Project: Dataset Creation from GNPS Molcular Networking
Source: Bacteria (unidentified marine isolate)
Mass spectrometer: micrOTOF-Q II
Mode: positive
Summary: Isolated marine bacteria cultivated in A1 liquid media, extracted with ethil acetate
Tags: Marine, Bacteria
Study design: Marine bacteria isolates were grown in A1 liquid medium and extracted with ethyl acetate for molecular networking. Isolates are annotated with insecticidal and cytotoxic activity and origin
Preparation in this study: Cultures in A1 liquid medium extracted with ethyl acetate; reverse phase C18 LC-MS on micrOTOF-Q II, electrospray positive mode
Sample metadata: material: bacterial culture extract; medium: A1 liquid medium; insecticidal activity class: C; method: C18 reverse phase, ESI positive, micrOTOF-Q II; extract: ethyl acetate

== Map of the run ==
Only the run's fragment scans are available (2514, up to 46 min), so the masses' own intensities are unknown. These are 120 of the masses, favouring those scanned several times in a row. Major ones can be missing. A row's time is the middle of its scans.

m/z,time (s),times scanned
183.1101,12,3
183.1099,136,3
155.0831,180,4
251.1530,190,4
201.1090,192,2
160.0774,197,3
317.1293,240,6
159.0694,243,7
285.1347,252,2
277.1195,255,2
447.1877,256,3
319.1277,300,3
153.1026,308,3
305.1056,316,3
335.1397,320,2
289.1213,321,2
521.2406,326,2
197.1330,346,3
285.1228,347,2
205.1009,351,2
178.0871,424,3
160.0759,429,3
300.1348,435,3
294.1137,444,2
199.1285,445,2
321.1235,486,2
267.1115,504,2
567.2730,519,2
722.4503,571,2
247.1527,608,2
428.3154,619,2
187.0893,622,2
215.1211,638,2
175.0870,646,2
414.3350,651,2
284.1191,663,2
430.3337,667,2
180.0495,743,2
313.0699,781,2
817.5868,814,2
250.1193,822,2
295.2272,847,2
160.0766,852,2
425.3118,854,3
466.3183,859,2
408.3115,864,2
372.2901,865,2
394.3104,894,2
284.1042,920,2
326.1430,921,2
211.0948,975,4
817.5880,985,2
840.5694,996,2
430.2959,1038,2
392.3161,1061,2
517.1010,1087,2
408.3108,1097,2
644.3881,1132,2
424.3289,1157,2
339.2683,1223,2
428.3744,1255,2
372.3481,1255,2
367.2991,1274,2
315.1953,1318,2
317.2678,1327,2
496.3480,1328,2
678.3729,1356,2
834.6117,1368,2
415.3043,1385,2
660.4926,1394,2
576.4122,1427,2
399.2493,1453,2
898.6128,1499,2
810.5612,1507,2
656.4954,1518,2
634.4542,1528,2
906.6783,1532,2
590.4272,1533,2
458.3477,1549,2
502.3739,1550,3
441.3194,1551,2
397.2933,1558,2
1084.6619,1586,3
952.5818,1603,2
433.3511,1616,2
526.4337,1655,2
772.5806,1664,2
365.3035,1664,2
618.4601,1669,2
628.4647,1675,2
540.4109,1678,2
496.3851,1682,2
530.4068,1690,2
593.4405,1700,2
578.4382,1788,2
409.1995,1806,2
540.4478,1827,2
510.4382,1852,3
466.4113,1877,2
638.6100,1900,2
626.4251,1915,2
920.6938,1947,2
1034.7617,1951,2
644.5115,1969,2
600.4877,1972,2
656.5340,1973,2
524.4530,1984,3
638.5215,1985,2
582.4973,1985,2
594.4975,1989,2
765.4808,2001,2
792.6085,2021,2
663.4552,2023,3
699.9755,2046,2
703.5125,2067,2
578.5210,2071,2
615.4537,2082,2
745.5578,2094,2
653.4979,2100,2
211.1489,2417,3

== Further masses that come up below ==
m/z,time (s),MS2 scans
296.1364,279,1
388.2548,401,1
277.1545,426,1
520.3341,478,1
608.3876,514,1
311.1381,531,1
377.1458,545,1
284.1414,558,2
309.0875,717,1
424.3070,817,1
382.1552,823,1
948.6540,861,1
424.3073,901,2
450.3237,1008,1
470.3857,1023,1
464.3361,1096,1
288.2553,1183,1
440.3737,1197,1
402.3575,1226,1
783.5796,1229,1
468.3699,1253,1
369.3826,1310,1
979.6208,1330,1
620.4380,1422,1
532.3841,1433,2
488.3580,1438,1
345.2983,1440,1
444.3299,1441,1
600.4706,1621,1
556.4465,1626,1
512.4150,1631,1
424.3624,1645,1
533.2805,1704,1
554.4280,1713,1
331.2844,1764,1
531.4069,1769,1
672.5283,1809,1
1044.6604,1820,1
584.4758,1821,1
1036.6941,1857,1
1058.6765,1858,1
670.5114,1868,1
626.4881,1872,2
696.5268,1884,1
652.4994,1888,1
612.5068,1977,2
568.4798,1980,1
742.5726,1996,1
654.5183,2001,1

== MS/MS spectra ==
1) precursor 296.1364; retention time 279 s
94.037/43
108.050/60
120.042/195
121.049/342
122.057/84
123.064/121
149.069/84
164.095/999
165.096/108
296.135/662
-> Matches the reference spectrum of N6,N6-Dimethyladenosine. Formula C12H17N5O4, ion [M+H]+, structure C1(n2cnc3c(N(C)C)ncnc32)OC(CO)C(O)C1O.
Fragment ions: 123.064 = C4H11O4+; 149.069 = C8H9N2O+; 296.135 = precursor

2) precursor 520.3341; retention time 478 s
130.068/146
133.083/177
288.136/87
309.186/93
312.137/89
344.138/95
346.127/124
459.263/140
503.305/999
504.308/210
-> [M+NH4]+ of C22H46O12, probably undecaethylene glycol, OCCOCCOCCOCCOCCOCCOCCOCCOCCOCCOCCO. Estimated probability 0.78. Class: Organooxygen compounds. This scan alone may not settle the call.
Ranked candidates for C22H46O12 [M+NH4]+: undecaethylene glycol, OCCOCCOCCOCCOCCOCCOCCOCCOCCOCCOCCO: 78%; other: 22%
Fragment ions: 503.305 = C22H47O12+ (loss of NH3)

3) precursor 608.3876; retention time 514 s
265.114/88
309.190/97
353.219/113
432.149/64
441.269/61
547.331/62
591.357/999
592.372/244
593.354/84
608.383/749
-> [M+NH4]+ of C26H54O14, probably HO-PEG13-OH, OCCOCCOCCOCCOCCOCCOCCOCCOCCOCCOCCOCCOCCO. This scan alone may not settle the call. Estimated probability 0.70.
Ranked candidates for C26H54O14 [M+NH4]+: HO-PEG13-OH, OCCOCCOCCOCCOCCOCCOCCOCCOCCOCCOCCOCCOCCO: 70%; other: 30%
Fragment ions: 309.190 = C14H29O7+ (piece *CCOCCOCCOCCOCCOCCOCCO); 547.331 = C24H51O13+ (piece *OCCOCCOCCOCCOCCOCCOCCOCCOCCOCCOCCOCCO); 591.357 = C26H55O14+ (loss of NH3); 608.383 = precursor

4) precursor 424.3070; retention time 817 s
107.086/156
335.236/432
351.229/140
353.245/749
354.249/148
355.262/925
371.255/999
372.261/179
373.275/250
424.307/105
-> [M+NH4]+ of C24H38O5; probably 3-Dehydrocholic acid, CC(CCC(=O)O)C1CCC2C3C(O)CC4CC(=O)CCC4(C)C3CC(O)C12C or a near isomer. Estimated probability 0.80.
Ranked candidates for C24H38O5 [M+NH4]+: 3-Dehydrocholic acid, CC(CCC(=O)O)C1CCC2C3C(O)CC4CC(=O)CCC4(C)C3CC(O)C12C: 29%; 6beta,12alpha-Dihydroxy-3-oxo-5beta-cholan-24-oic Acid, CC(CCC(=O)O)C1CCC2C3CC(O)C4CC(=O)CCC4(C)C3CC(O)C12C: 4%; CC(CCC(=O)O)C1CCC2C3CCC4CC(O)CC(=O)C4(C)C3CC(O)C12C: 3%; other: 64%
Fragment ions: 107.086 = C8H11+; 335.236 = C24H31O+; 353.245 = C24H33O2+; 371.255 = C24H35O3+ (loss of 2 H2O + NH3); 424.307 = precursor

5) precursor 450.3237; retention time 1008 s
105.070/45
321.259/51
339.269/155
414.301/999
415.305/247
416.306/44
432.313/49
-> [M+H]+ of C26H43NO5: Glycoursodeoxycholic acid, CC(CCC(=O)NCC(=O)O)C1CCC2C3C(O)CC4CC(O)CCC4(C)C3CCC12C, or an isomer much like it. Estimated probability 0.98. Class: Steroids and steroid derivatives.
Fragment ions: 105.070 = C8H9+; 321.259 = C17H37O5+; 339.269 = C24H35O+; 414.301 = C26H40NO3+ (loss of 2 H2O)

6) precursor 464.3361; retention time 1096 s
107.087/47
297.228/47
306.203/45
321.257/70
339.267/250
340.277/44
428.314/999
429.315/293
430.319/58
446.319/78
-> [M+H]+ of C27H45NO5; probably CC(CCC(=O)NCCC(=O)O)C1CCC2C3CCC4CC(O)CCC4(C)C3CC(O)C12C or a near isomer. Estimated probability 0.72. Class: Steroids and steroid derivatives.
Fragment ions: 306.203 = C18H28NO3+; 321.257 = C24H33+; 339.267 = C24H35O+; 428.314 = C27H42NO3+ (loss of 2 H2O)

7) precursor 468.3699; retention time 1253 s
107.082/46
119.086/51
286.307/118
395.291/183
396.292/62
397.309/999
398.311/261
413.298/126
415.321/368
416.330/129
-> [M+NH4]+ of C27H46O5; a weak lead is trihydroxycholestanoic acid, CC(CCCC(C)C1CCC2C3C(O)CC4CC(O)CCC4(C)C3CC(O)C12C)C(=O)O or something close to it. Estimated probability 0.56. Class: Steroids and steroid derivatives. This scan alone may not settle the call.
Fragment ions: 286.307 = C18H40NO+; 397.309 = C27H41O2+; 415.321 = C27H43O3+ (loss of 2 H2O + NH3)

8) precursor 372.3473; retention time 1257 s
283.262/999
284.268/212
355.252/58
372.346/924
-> [M]+ of C22H46NO3; probably 2-hexadecanoyloxyethyl-(2-hydroxyethyl)-dimethylazanium, CCCCCCCCCCCCCCCC(=O)OCC[N+](C)(C)CCO or a near isomer. Estimated probability 0.81.
Fragment ions: 283.262 = C18H35O2+ (loss of C4H11NO); 372.346 = precursor

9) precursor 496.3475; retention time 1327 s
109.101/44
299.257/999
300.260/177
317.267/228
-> Likely the lipid MGMG 15:0 (C24H46O9, [M+NH4]+). Estimated probability 0.78.
Fragment ions: 109.101 = C8H13+; 299.257 = C18H35O3+; 317.267 = C18H37O4+

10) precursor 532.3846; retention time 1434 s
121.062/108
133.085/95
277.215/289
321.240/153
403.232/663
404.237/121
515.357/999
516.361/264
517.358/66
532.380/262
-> Tentatively CC(C)(C)CC(C)(C)c1ccc(OCCOCCOCCOCCOCCOCCOCCO)cc1 (C28H50O8, [M+NH4]+). Estimated probability 0.64. Class: Benzene and substituted derivatives.
Ranked candidates for C28H50O8 [M+NH4]+: CC(C)(C)CC(C)(C)c1ccc(OCCOCCOCCOCCOCCOCCOCCO)cc1: 64%; CCCCCC(C)(C)c1ccc(OCCOCCOCCOCCOCCOCCOCCO)cc1: 3%; other: 33%
Fragment ions: 277.215 = C18H29O2+; 403.232 = C20H35O8+; 515.357 = C28H51O8+ (loss of NH3); 532.380 = precursor

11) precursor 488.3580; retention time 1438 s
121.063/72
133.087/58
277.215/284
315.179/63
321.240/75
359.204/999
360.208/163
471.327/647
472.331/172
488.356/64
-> [M+NH4]+ of C26H46O7, probably CC(C)(C)CC(C)(C)c1ccc(OCCOCCOCCOCCOCCOCCO)cc1. Estimated probability 0.74. Class: Benzene and substituted derivatives.
Ranked candidates for C26H46O7 [M+NH4]+: CC(C)(C)CC(C)(C)c1ccc(OCCOCCOCCOCCOCCOCCO)cc1: 74%; other: 26%
Fragment ions: 315.179 = C16H27O6+; 359.204 = C18H31O7+ (piece *c1ccc(OCCOCCOCCOCCOCCOCCO)cc1); 471.327 = C26H47O7+ (loss of NH3); 488.356 = precursor

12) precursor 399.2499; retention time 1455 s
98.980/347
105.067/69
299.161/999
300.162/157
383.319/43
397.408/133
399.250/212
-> Tentatively Tri(butoxyethyl)phosphate, CCCCOCCOP(=O)(OCCOCCCC)OCCOCCCC (C18H39O7P, [M+H]+). Estimated probability 0.57.
Ranked candidates for C18H39O7P [M+H]+: Tri(butoxyethyl)phosphate, CCCCOCCOP(=O)(OCCOCCCC)OCCOCCCC: 57%; other: 43%
Fragment ions: 299.161 = C12H28O6P+; 399.250 = precursor

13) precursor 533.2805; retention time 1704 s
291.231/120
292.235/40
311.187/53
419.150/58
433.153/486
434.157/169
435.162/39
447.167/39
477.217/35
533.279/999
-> [M+H]+ of C35H36N2O3; probably 2-Anilino-3-methyl-6-(dibutylamino)fluoran, CCCCN(CCCC)c1ccc2c(c1)Oc1cc(C)c(Nc3ccccc3)cc1C21OC(=O)c2ccccc21 or a near isomer. Estimated probability 0.83. Class: Benzopyrans.
Ranked candidates for C35H36N2O3 [M+H]+: 2-Anilino-3-methyl-6-(dibutylamino)fluoran, CCCCN(CCCC)c1ccc2c(c1)Oc1cc(C)c(Nc3ccccc3)cc1C21OC(=O)c2ccccc21: 42%; other: 58%
Fragment ions: 433.153 = C28H21N2O3+; 447.167 = C29H23N2O3+ (loss of C6H14); 477.217 = C31H29N2O3+ (loss of C4H8); 533.279 = precursor

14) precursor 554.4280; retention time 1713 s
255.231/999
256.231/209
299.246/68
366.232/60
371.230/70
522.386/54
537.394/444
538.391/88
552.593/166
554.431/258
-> [M+NH4]+ of C28H56O9; a weak lead is CCCCCCCCCCCCCC(=O)OCCOCCOCCOCCOCCOCCOCCO or something close to it. Estimated probability 0.69. Class: Fatty Acyls. This scan alone may not settle the call.
Fragment ions: 255.231 = C16H31O2+; 537.394 = C28H57O9+ (loss of NH3); 538.391 = C27H56NO9+ (loss of CH4)

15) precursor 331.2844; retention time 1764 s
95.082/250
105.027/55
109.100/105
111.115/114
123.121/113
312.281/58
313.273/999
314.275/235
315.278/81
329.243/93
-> A weak lead: MG 16:0, C19H38O4, [M+H]+. Estimated probability 0.51.
Fragment ions: 109.100 = C8H13+; 313.273 = C19H37O3+ (loss of H2O)

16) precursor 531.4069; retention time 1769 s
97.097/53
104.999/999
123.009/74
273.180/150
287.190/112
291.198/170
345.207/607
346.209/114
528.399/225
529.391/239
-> [M+H]+ of C30H58O5S; a weak lead is CCCCCCCCCCCCOC(=O)CCSCCC(=O)OCCCCCCC(O)CCCCC or something close to it. Estimated probability 0.58. Class: Carboxylic acids and derivatives.
Ranked candidates for C30H58O5S [M+H]+: CCCCCCCCCCCCOC(=O)CCSCCC(=O)OCCCCCCC(O)CCCCC: 13%; Didodecyl 3,3'-sulphinylbispropionate, CCCCCCCCCCCCOC(=O)CC[S+]([O-])CCC(=O)OCCCCCCCCCCCC: 9%; other: 78%
Fragment ions: 104.999 = C3H5O2S+; 123.009 = C3H7O3S+; 291.198 = C15H31O3S+; 345.207 = C18H33O4S+

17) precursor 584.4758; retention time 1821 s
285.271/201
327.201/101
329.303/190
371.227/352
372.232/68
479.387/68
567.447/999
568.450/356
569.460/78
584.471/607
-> [M+NH4]+ of C30H62O9; a weak lead is CCCCCCCCCCCCCCOCCOCCOCCOCCOCCOCCOCCOCCO or something close to it. Estimated probability 0.55. Class: Organooxygen compounds.
Fragment ions: 327.201 = C14H31O8+; 371.227 = C16H35O9+; 567.447 = C30H63O9+ (loss of NH3); 584.471 = precursor

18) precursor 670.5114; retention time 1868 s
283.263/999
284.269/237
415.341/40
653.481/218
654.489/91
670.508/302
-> [M+NH4]+ of C34H68O11; a weak lead is CCCCCCCCCCCCCCCC(=O)OCCOCCOCCOCCOCCOCCOCCOCCOCCO or something close to it. Estimated probability 0.68. Class: Fatty Acyls.
Fragment ions: 283.263 = C18H35O2+; 653.481 = C34H69O11+ (loss of NH3); 670.508 = precursor

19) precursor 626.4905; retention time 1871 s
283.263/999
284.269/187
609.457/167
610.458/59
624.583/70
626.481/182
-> [M+NH4]+ of C32H64O10; probably CCCCCCCCCCCCCCCC(=O)OCCOCCOCCOCCOCCOCCOCCOCCO or a near isomer. Estimated probability 0.73.
Fragment ions: 283.263 = C18H35O2+; 609.457 = C32H65O10+ (loss of NH3); 626.481 = precursor

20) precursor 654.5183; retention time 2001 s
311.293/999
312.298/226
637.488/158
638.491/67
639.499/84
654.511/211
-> [M+NH4]+ of C34H68O10; probably CCCCCCCCCCCCCCCCCC(=O)OCCOCCOCCOCCOCCOCCOCCOCCO or a near isomer. Estimated probability 0.71. Class: Fatty Acyls.
Fragment ions: 311.293 = C20H39O2+; 637.488 = C34H69O10+ (loss of NH3); 654.511 = precursor

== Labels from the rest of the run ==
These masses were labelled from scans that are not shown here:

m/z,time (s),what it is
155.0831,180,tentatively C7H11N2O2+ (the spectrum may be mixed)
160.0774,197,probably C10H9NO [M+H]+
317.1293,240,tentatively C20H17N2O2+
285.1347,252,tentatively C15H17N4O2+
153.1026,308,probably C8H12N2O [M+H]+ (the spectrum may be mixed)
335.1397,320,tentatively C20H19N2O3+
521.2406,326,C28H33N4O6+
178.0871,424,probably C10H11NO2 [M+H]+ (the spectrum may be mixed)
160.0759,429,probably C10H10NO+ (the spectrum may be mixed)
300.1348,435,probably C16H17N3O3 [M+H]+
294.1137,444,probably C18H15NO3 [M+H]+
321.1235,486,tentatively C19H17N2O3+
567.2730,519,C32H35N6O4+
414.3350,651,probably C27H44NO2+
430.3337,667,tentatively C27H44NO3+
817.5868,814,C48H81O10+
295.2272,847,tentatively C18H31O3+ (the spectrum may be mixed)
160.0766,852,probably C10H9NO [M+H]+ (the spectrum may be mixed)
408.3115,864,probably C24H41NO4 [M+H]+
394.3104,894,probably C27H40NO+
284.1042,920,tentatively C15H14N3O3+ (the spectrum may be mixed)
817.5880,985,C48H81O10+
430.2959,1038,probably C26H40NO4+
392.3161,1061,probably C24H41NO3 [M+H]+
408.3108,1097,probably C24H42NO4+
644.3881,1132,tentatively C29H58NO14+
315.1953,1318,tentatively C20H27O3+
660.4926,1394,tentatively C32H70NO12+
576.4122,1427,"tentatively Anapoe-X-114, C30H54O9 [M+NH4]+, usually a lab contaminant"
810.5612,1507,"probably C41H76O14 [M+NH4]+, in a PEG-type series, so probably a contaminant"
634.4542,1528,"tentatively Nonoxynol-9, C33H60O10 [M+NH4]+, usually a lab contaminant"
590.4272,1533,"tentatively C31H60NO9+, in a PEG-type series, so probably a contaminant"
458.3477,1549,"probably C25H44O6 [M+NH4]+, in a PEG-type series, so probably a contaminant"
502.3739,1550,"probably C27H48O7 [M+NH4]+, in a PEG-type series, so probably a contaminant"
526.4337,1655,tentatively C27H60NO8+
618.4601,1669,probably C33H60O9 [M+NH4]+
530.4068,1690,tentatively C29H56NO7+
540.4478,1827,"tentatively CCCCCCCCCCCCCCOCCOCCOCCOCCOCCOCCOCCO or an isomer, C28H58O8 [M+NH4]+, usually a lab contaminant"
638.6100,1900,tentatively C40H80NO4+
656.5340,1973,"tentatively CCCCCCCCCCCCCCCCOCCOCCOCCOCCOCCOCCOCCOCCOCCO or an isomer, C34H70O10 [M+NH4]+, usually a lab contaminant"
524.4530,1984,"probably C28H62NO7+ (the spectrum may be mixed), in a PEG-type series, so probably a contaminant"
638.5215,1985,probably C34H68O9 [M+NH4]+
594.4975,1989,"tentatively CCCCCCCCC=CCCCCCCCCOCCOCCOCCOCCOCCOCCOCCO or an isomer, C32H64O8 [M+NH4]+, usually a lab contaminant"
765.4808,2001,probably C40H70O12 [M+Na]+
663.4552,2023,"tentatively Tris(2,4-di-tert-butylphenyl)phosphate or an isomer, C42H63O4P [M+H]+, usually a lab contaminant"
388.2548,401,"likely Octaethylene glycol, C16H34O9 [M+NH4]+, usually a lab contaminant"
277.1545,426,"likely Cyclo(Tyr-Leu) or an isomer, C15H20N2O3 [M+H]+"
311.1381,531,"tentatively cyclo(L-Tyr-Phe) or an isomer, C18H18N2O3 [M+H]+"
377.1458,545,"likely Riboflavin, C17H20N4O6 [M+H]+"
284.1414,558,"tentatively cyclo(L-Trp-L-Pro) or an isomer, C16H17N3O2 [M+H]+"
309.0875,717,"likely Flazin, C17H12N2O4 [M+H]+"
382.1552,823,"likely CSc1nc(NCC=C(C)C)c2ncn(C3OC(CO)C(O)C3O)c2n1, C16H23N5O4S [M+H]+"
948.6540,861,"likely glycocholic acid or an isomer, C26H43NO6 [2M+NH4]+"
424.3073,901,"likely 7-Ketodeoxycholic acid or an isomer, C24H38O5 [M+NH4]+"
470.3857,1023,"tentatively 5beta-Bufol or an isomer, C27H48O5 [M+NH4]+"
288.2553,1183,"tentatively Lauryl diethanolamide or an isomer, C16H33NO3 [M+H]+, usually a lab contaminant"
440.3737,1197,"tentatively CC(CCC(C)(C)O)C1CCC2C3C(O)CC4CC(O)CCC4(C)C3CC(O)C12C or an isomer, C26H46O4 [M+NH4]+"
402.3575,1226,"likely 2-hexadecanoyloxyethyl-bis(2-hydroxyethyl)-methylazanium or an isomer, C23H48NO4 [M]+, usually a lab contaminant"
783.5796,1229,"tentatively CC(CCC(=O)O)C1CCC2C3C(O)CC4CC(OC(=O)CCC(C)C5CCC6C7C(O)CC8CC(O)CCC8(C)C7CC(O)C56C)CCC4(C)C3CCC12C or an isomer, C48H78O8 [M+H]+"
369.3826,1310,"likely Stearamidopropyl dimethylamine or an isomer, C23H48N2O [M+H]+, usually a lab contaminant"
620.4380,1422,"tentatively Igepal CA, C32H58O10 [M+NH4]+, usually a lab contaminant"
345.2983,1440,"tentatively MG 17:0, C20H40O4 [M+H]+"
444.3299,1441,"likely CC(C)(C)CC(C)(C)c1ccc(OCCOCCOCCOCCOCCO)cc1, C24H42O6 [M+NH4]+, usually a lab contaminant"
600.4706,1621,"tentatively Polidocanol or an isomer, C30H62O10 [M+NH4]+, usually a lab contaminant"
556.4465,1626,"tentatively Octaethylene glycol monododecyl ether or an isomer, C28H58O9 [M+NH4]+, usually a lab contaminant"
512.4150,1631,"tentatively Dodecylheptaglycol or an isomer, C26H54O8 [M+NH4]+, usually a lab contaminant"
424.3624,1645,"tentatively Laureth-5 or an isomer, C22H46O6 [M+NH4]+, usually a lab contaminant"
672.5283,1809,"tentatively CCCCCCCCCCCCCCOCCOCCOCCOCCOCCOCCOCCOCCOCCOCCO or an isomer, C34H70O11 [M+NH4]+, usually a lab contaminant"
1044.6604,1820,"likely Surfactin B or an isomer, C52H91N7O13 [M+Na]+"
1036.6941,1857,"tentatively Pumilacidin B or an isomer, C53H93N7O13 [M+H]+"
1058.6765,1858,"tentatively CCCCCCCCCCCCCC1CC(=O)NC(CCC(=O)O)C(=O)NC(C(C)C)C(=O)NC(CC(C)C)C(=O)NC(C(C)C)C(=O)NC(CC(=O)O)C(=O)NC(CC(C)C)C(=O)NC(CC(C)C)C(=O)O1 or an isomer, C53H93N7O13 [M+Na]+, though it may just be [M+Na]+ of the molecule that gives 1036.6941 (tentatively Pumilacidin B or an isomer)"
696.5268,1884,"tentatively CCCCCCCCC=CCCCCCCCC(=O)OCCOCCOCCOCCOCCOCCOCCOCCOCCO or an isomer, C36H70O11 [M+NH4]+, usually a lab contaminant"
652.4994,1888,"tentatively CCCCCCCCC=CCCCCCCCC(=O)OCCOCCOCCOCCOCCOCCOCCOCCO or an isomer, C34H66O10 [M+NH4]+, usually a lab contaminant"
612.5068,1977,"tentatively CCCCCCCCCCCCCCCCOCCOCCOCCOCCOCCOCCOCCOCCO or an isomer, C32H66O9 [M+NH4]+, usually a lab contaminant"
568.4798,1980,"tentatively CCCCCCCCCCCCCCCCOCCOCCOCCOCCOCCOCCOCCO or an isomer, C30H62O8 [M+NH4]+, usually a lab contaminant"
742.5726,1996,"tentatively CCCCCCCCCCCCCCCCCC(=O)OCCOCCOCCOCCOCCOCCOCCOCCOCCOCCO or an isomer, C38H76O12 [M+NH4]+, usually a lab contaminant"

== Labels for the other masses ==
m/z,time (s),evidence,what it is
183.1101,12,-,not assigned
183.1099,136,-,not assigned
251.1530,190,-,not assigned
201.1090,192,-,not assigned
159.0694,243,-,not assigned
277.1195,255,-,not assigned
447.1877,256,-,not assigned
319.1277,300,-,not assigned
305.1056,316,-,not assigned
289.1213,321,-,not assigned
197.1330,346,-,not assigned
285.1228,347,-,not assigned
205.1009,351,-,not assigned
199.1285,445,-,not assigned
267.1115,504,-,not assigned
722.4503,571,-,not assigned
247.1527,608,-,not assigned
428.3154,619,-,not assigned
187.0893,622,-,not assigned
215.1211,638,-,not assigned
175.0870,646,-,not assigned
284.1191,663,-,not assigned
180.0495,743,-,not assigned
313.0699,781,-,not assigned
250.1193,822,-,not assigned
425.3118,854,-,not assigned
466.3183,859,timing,probably [M+H]+ of the molecule that gives 948.6540 (likely glycocholic acid or an isomer)
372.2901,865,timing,probably [M+H-2H2O]+ of the molecule that gives 408.3115 (C24H41NO4)
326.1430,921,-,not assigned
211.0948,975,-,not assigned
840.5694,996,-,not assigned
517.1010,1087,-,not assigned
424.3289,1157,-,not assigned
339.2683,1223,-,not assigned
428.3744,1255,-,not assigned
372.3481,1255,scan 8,"likely 2-hexadecanoyloxyethyl-(2-hydroxyethyl)-dimethylazanium or an isomer, C22H46NO3 [M]+"
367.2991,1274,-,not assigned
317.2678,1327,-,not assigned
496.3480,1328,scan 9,"likely MGMG 15:0, C24H46O9 [M+NH4]+"
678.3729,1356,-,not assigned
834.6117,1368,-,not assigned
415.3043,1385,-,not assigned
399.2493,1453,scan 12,"tentatively Tri(butoxyethyl)phosphate, C18H39O7P [M+H]+, usually a lab contaminant"
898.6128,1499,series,"probably an ethoxylated polymer, in a series with steps of C2H4O"
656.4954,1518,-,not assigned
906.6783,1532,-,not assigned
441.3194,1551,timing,"probably [M+H]+ of the molecule that gives 458.3477 (C25H44O6), in a PEG-type series, so probably a contaminant"
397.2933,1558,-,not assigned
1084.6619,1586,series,"probably an ethoxylated polymer, in a series with steps of C2H4O"
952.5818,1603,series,"probably an ethoxylated polymer, in a series with steps of C2H4O"
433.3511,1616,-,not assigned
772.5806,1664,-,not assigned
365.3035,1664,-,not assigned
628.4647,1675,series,"probably an ethoxylated polymer, in a series with steps of C2H4O"
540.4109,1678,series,"probably an ethoxylated polymer, in a series with steps of C2H4O"
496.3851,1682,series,"probably an ethoxylated polymer, in a series with steps of C2H4O"
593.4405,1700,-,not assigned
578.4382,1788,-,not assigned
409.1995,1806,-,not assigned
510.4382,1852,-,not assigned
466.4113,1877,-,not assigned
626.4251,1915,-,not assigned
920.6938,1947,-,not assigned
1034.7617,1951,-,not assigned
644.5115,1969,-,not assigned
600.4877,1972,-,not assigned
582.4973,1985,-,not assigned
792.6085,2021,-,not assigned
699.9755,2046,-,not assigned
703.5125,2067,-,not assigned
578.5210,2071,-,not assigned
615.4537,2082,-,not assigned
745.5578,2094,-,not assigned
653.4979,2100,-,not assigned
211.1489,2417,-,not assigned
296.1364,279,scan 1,"putatively N6,N6-Dimethyladenosine, C12H17N5O4 [M+H]+"
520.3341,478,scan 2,"likely undecaethylene glycol, C22H46O12 [M+NH4]+, usually a lab contaminant"
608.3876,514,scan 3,"likely HO-PEG13-OH, C26H54O14 [M+NH4]+, usually a lab contaminant"
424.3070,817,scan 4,"likely 3-Dehydrocholic acid or an isomer, C24H38O5 [M+NH4]+"
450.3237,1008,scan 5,"Glycoursodeoxycholic acid or an isomer, C26H43NO5 [M+H]+"
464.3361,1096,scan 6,"likely CC(CCC(=O)NCCC(=O)O)C1CCC2C3CCC4CC(O)CCC4(C)C3CC(O)C12C or an isomer, C27H45NO5 [M+H]+"
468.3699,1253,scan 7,"tentatively trihydroxycholestanoic acid or an isomer, C27H46O5 [M+NH4]+"
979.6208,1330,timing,probably [2M+Na]+ of the molecule that gives 496.3480 (likely MGMG 15:0)
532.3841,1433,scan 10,"tentatively CC(C)(C)CC(C)(C)c1ccc(OCCOCCOCCOCCOCCOCCOCCO)cc1, C28H50O8 [M+NH4]+, usually a lab contaminant"
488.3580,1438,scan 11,"likely CC(C)(C)CC(C)(C)c1ccc(OCCOCCOCCOCCOCCOCCO)cc1, C26H46O7 [M+NH4]+, usually a lab contaminant"
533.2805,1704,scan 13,"likely 2-Anilino-3-methyl-6-(dibutylamino)fluoran or an isomer, C35H36N2O3 [M+H]+, usually a lab contaminant"
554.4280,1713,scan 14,"tentatively CCCCCCCCCCCCCC(=O)OCCOCCOCCOCCOCCOCCOCCO or an isomer, C28H56O9 [M+NH4]+, usually a lab contaminant"
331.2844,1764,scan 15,"tentatively MG 16:0, C19H38O4 [M+H]+"
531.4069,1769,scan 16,"tentatively CCCCCCCCCCCCOC(=O)CCSCCC(=O)OCCCCCCC(O)CCCCC or an isomer, C30H58O5S [M+H]+, usually a lab contaminant"
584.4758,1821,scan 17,"tentatively CCCCCCCCCCCCCCOCCOCCOCCOCCOCCOCCOCCOCCO or an isomer, C30H62O9 [M+NH4]+, usually a lab contaminant"
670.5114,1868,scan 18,"tentatively CCCCCCCCCCCCCCCC(=O)OCCOCCOCCOCCOCCOCCOCCOCCOCCO or an isomer, C34H68O11 [M+NH4]+, usually a lab contaminant"
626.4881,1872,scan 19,"likely CCCCCCCCCCCCCCCC(=O)OCCOCCOCCOCCOCCOCCOCCOCCO or an isomer, C32H64O10 [M+NH4]+, usually a lab contaminant"
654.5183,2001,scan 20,"likely CCCCCCCCCCCCCCCCCC(=O)OCCOCCOCCOCCOCCOCCOCCOCCO or an isomer, C34H68O10 [M+NH4]+, usually a lab contaminant"

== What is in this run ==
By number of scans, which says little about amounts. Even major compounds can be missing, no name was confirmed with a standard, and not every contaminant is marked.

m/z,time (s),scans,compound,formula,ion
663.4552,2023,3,"tentatively Tris(2,4-di-tert-butylphenyl)phosphate or an isomer, usually a lab contaminant",C42H63O4P,[M+H]+
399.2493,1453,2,"tentatively Tri(butoxyethyl)phosphate, usually a lab contaminant",C18H39O7P,[M+H]+
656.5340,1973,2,"tentatively CCCCCCCCCCCCCCCCOCCOCCOCCOCCOCCOCCOCCOCCOCCO or an isomer, usually a lab contaminant",C34H70O10,[M+NH4]+
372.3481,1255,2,likely 2-hexadecanoyloxyethyl-(2-hydroxyethyl)-dimethylazanium or an isomer,C22H46NO3,[M]+
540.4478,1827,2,"tentatively CCCCCCCCCCCCCCOCCOCCOCCOCCOCCOCCOCCO or an isomer, usually a lab contaminant",C28H58O8,[M+NH4]+
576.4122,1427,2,"tentatively Anapoe-X-114, usually a lab contaminant",C30H54O9,[M+NH4]+
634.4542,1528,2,"tentatively Nonoxynol-9, usually a lab contaminant",C33H60O10,[M+NH4]+
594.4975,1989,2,"tentatively CCCCCCCCC=CCCCCCCCCOCCOCCOCCOCCOCCOCCOCCO or an isomer, usually a lab contaminant",C32H64O8,[M+NH4]+
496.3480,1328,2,likely MGMG 15:0,C24H46O9,[M+NH4]+
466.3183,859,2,likely glycocholic acid or an isomer,C26H43NO6,probably [M+H]+
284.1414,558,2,tentatively cyclo(L-Trp-L-Pro) or an isomer,C16H17N3O2,[M+H]+
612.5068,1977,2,"tentatively CCCCCCCCCCCCCCCCOCCOCCOCCOCCOCCOCCOCCOCCO or an isomer, usually a lab contaminant",C32H66O9,[M+NH4]+
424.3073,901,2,likely 7-Ketodeoxycholic acid or an isomer,C24H38O5,[M+NH4]+
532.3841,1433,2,"tentatively CC(C)(C)CC(C)(C)c1ccc(OCCOCCOCCOCCOCCOCCOCCO)cc1, usually a lab contaminant",C28H50O8,[M+NH4]+
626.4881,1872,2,"likely CCCCCCCCCCCCCCCC(=O)OCCOCCOCCOCCOCCOCCOCCOCCO or an isomer, usually a lab contaminant",C32H64O10,[M+NH4]+
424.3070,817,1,likely 3-Dehydrocholic acid or an isomer,C24H38O5,[M+NH4]+
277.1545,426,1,likely Cyclo(Tyr-Leu) or an isomer,C15H20N2O3,[M+H]+
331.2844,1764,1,tentatively MG 16:0,C19H38O4,[M+H]+
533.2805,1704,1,"likely 2-Anilino-3-methyl-6-(dibutylamino)fluoran or an isomer, usually a lab contaminant",C35H36N2O3,[M+H]+
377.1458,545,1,likely Riboflavin,C17H20N4O6,[M+H]+
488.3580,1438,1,"likely CC(C)(C)CC(C)(C)c1ccc(OCCOCCOCCOCCOCCOCCO)cc1, usually a lab contaminant",C26H46O7,[M+NH4]+
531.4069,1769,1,"tentatively CCCCCCCCCCCCOC(=O)CCSCCC(=O)OCCCCCCC(O)CCCCC or an isomer, usually a lab contaminant",C30H58O5S,[M+H]+
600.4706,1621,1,"tentatively Polidocanol or an isomer, usually a lab contaminant",C30H62O10,[M+NH4]+
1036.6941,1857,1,tentatively Pumilacidin B or an isomer,C53H93N7O13,[M+H]+
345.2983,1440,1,tentatively MG 17:0,C20H40O4,[M+H]+
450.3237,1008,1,Glycoursodeoxycholic acid or an isomer,C26H43NO5,[M+H]+
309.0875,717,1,likely Flazin,C17H12N2O4,[M+H]+
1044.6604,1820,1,likely Surfactin B or an isomer,C52H91N7O13,[M+Na]+
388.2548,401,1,"likely Octaethylene glycol, usually a lab contaminant",C16H34O9,[M+NH4]+
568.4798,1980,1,"tentatively CCCCCCCCCCCCCCCCOCCOCCOCCOCCOCCOCCOCCO or an isomer, usually a lab contaminant",C30H62O8,[M+NH4]+
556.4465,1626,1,"tentatively Octaethylene glycol monododecyl ether or an isomer, usually a lab contaminant",C28H58O9,[M+NH4]+
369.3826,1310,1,"likely Stearamidopropyl dimethylamine or an isomer, usually a lab contaminant",C23H48N2O,[M+H]+
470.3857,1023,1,tentatively 5beta-Bufol or an isomer,C27H48O5,[M+NH4]+
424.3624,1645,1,"tentatively Laureth-5 or an isomer, usually a lab contaminant",C22H46O6,[M+NH4]+
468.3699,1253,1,tentatively trihydroxycholestanoic acid or an isomer,C27H46O5,[M+NH4]+
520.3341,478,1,"likely undecaethylene glycol, usually a lab contaminant",C22H46O12,[M+NH4]+
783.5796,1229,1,tentatively CC(CCC(=O)O)C1CCC2C3C(O)CC4CC(OC(=O)CCC(C)C5CCC6C7C(O)CC8CC(O)CCC8(C)C7CC(O)C56C)CCC4(C)C3CCC12C or an isomer,C48H78O8,[M+H]+
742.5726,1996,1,"tentatively CCCCCCCCCCCCCCCCCC(=O)OCCOCCOCCOCCOCCOCCOCCOCCOCCOCCO or an isomer, usually a lab contaminant",C38H76O12,[M+NH4]+
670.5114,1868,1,"tentatively CCCCCCCCCCCCCCCC(=O)OCCOCCOCCOCCOCCOCCOCCOCCOCCO or an isomer, usually a lab contaminant",C34H68O11,[M+NH4]+
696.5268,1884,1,"tentatively CCCCCCCCC=CCCCCCCCC(=O)OCCOCCOCCOCCOCCOCCOCCOCCOCCO or an isomer, usually a lab contaminant",C36H70O11,[M+NH4]+
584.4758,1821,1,"tentatively CCCCCCCCCCCCCCOCCOCCOCCOCCOCCOCCOCCOCCO or an isomer, usually a lab contaminant",C30H62O9,[M+NH4]+
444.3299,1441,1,"likely CC(C)(C)CC(C)(C)c1ccc(OCCOCCOCCOCCOCCO)cc1, usually a lab contaminant",C24H42O6,[M+NH4]+
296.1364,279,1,"putatively N6,N6-Dimethyladenosine",C12H17N5O4,[M+H]+
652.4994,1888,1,"tentatively CCCCCCCCC=CCCCCCCCC(=O)OCCOCCOCCOCCOCCOCCOCCOCCO or an isomer, usually a lab contaminant",C34H66O10,[M+NH4]+
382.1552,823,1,likely CSc1nc(NCC=C(C)C)c2ncn(C3OC(CO)C(O)C3O)c2n1,C16H23N5O4S,[M+H]+
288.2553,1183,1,"tentatively Lauryl diethanolamide or an isomer, usually a lab contaminant",C16H33NO3,[M+H]+
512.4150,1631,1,"tentatively Dodecylheptaglycol or an isomer, usually a lab contaminant",C26H54O8,[M+NH4]+
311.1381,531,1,tentatively cyclo(L-Tyr-Phe) or an isomer,C18H18N2O3,[M+H]+
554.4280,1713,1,"tentatively CCCCCCCCCCCCCC(=O)OCCOCCOCCOCCOCCOCCOCCO or an isomer, usually a lab contaminant",C28H56O9,[M+NH4]+
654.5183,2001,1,"likely CCCCCCCCCCCCCCCCCC(=O)OCCOCCOCCOCCOCCOCCOCCOCCO or an isomer, usually a lab contaminant",C34H68O10,[M+NH4]+
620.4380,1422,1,"tentatively Igepal CA, usually a lab contaminant",C32H58O10,[M+NH4]+
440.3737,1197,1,tentatively CC(CCC(C)(C)O)C1CCC2C3C(O)CC4CC(O)CCC4(C)C3CC(O)C12C or an isomer,C26H46O4,[M+NH4]+
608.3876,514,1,"likely HO-PEG13-OH, usually a lab contaminant",C26H54O14,[M+NH4]+
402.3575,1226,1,"likely 2-hexadecanoyloxyethyl-bis(2-hydroxyethyl)-methylazanium or an isomer, usually a lab contaminant",C23H48NO4,[M]+
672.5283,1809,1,"tentatively CCCCCCCCCCCCCCOCCOCCOCCOCCOCCOCCOCCOCCOCCOCCO or an isomer, usually a lab contaminant",C34H70O11,[M+NH4]+
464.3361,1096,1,likely CC(CCC(=O)NCCC(=O)O)C1CCC2C3CCC4CC(O)CCC4(C)C3CC(O)C12C or an isomer,C27H45NO5,[M+H]+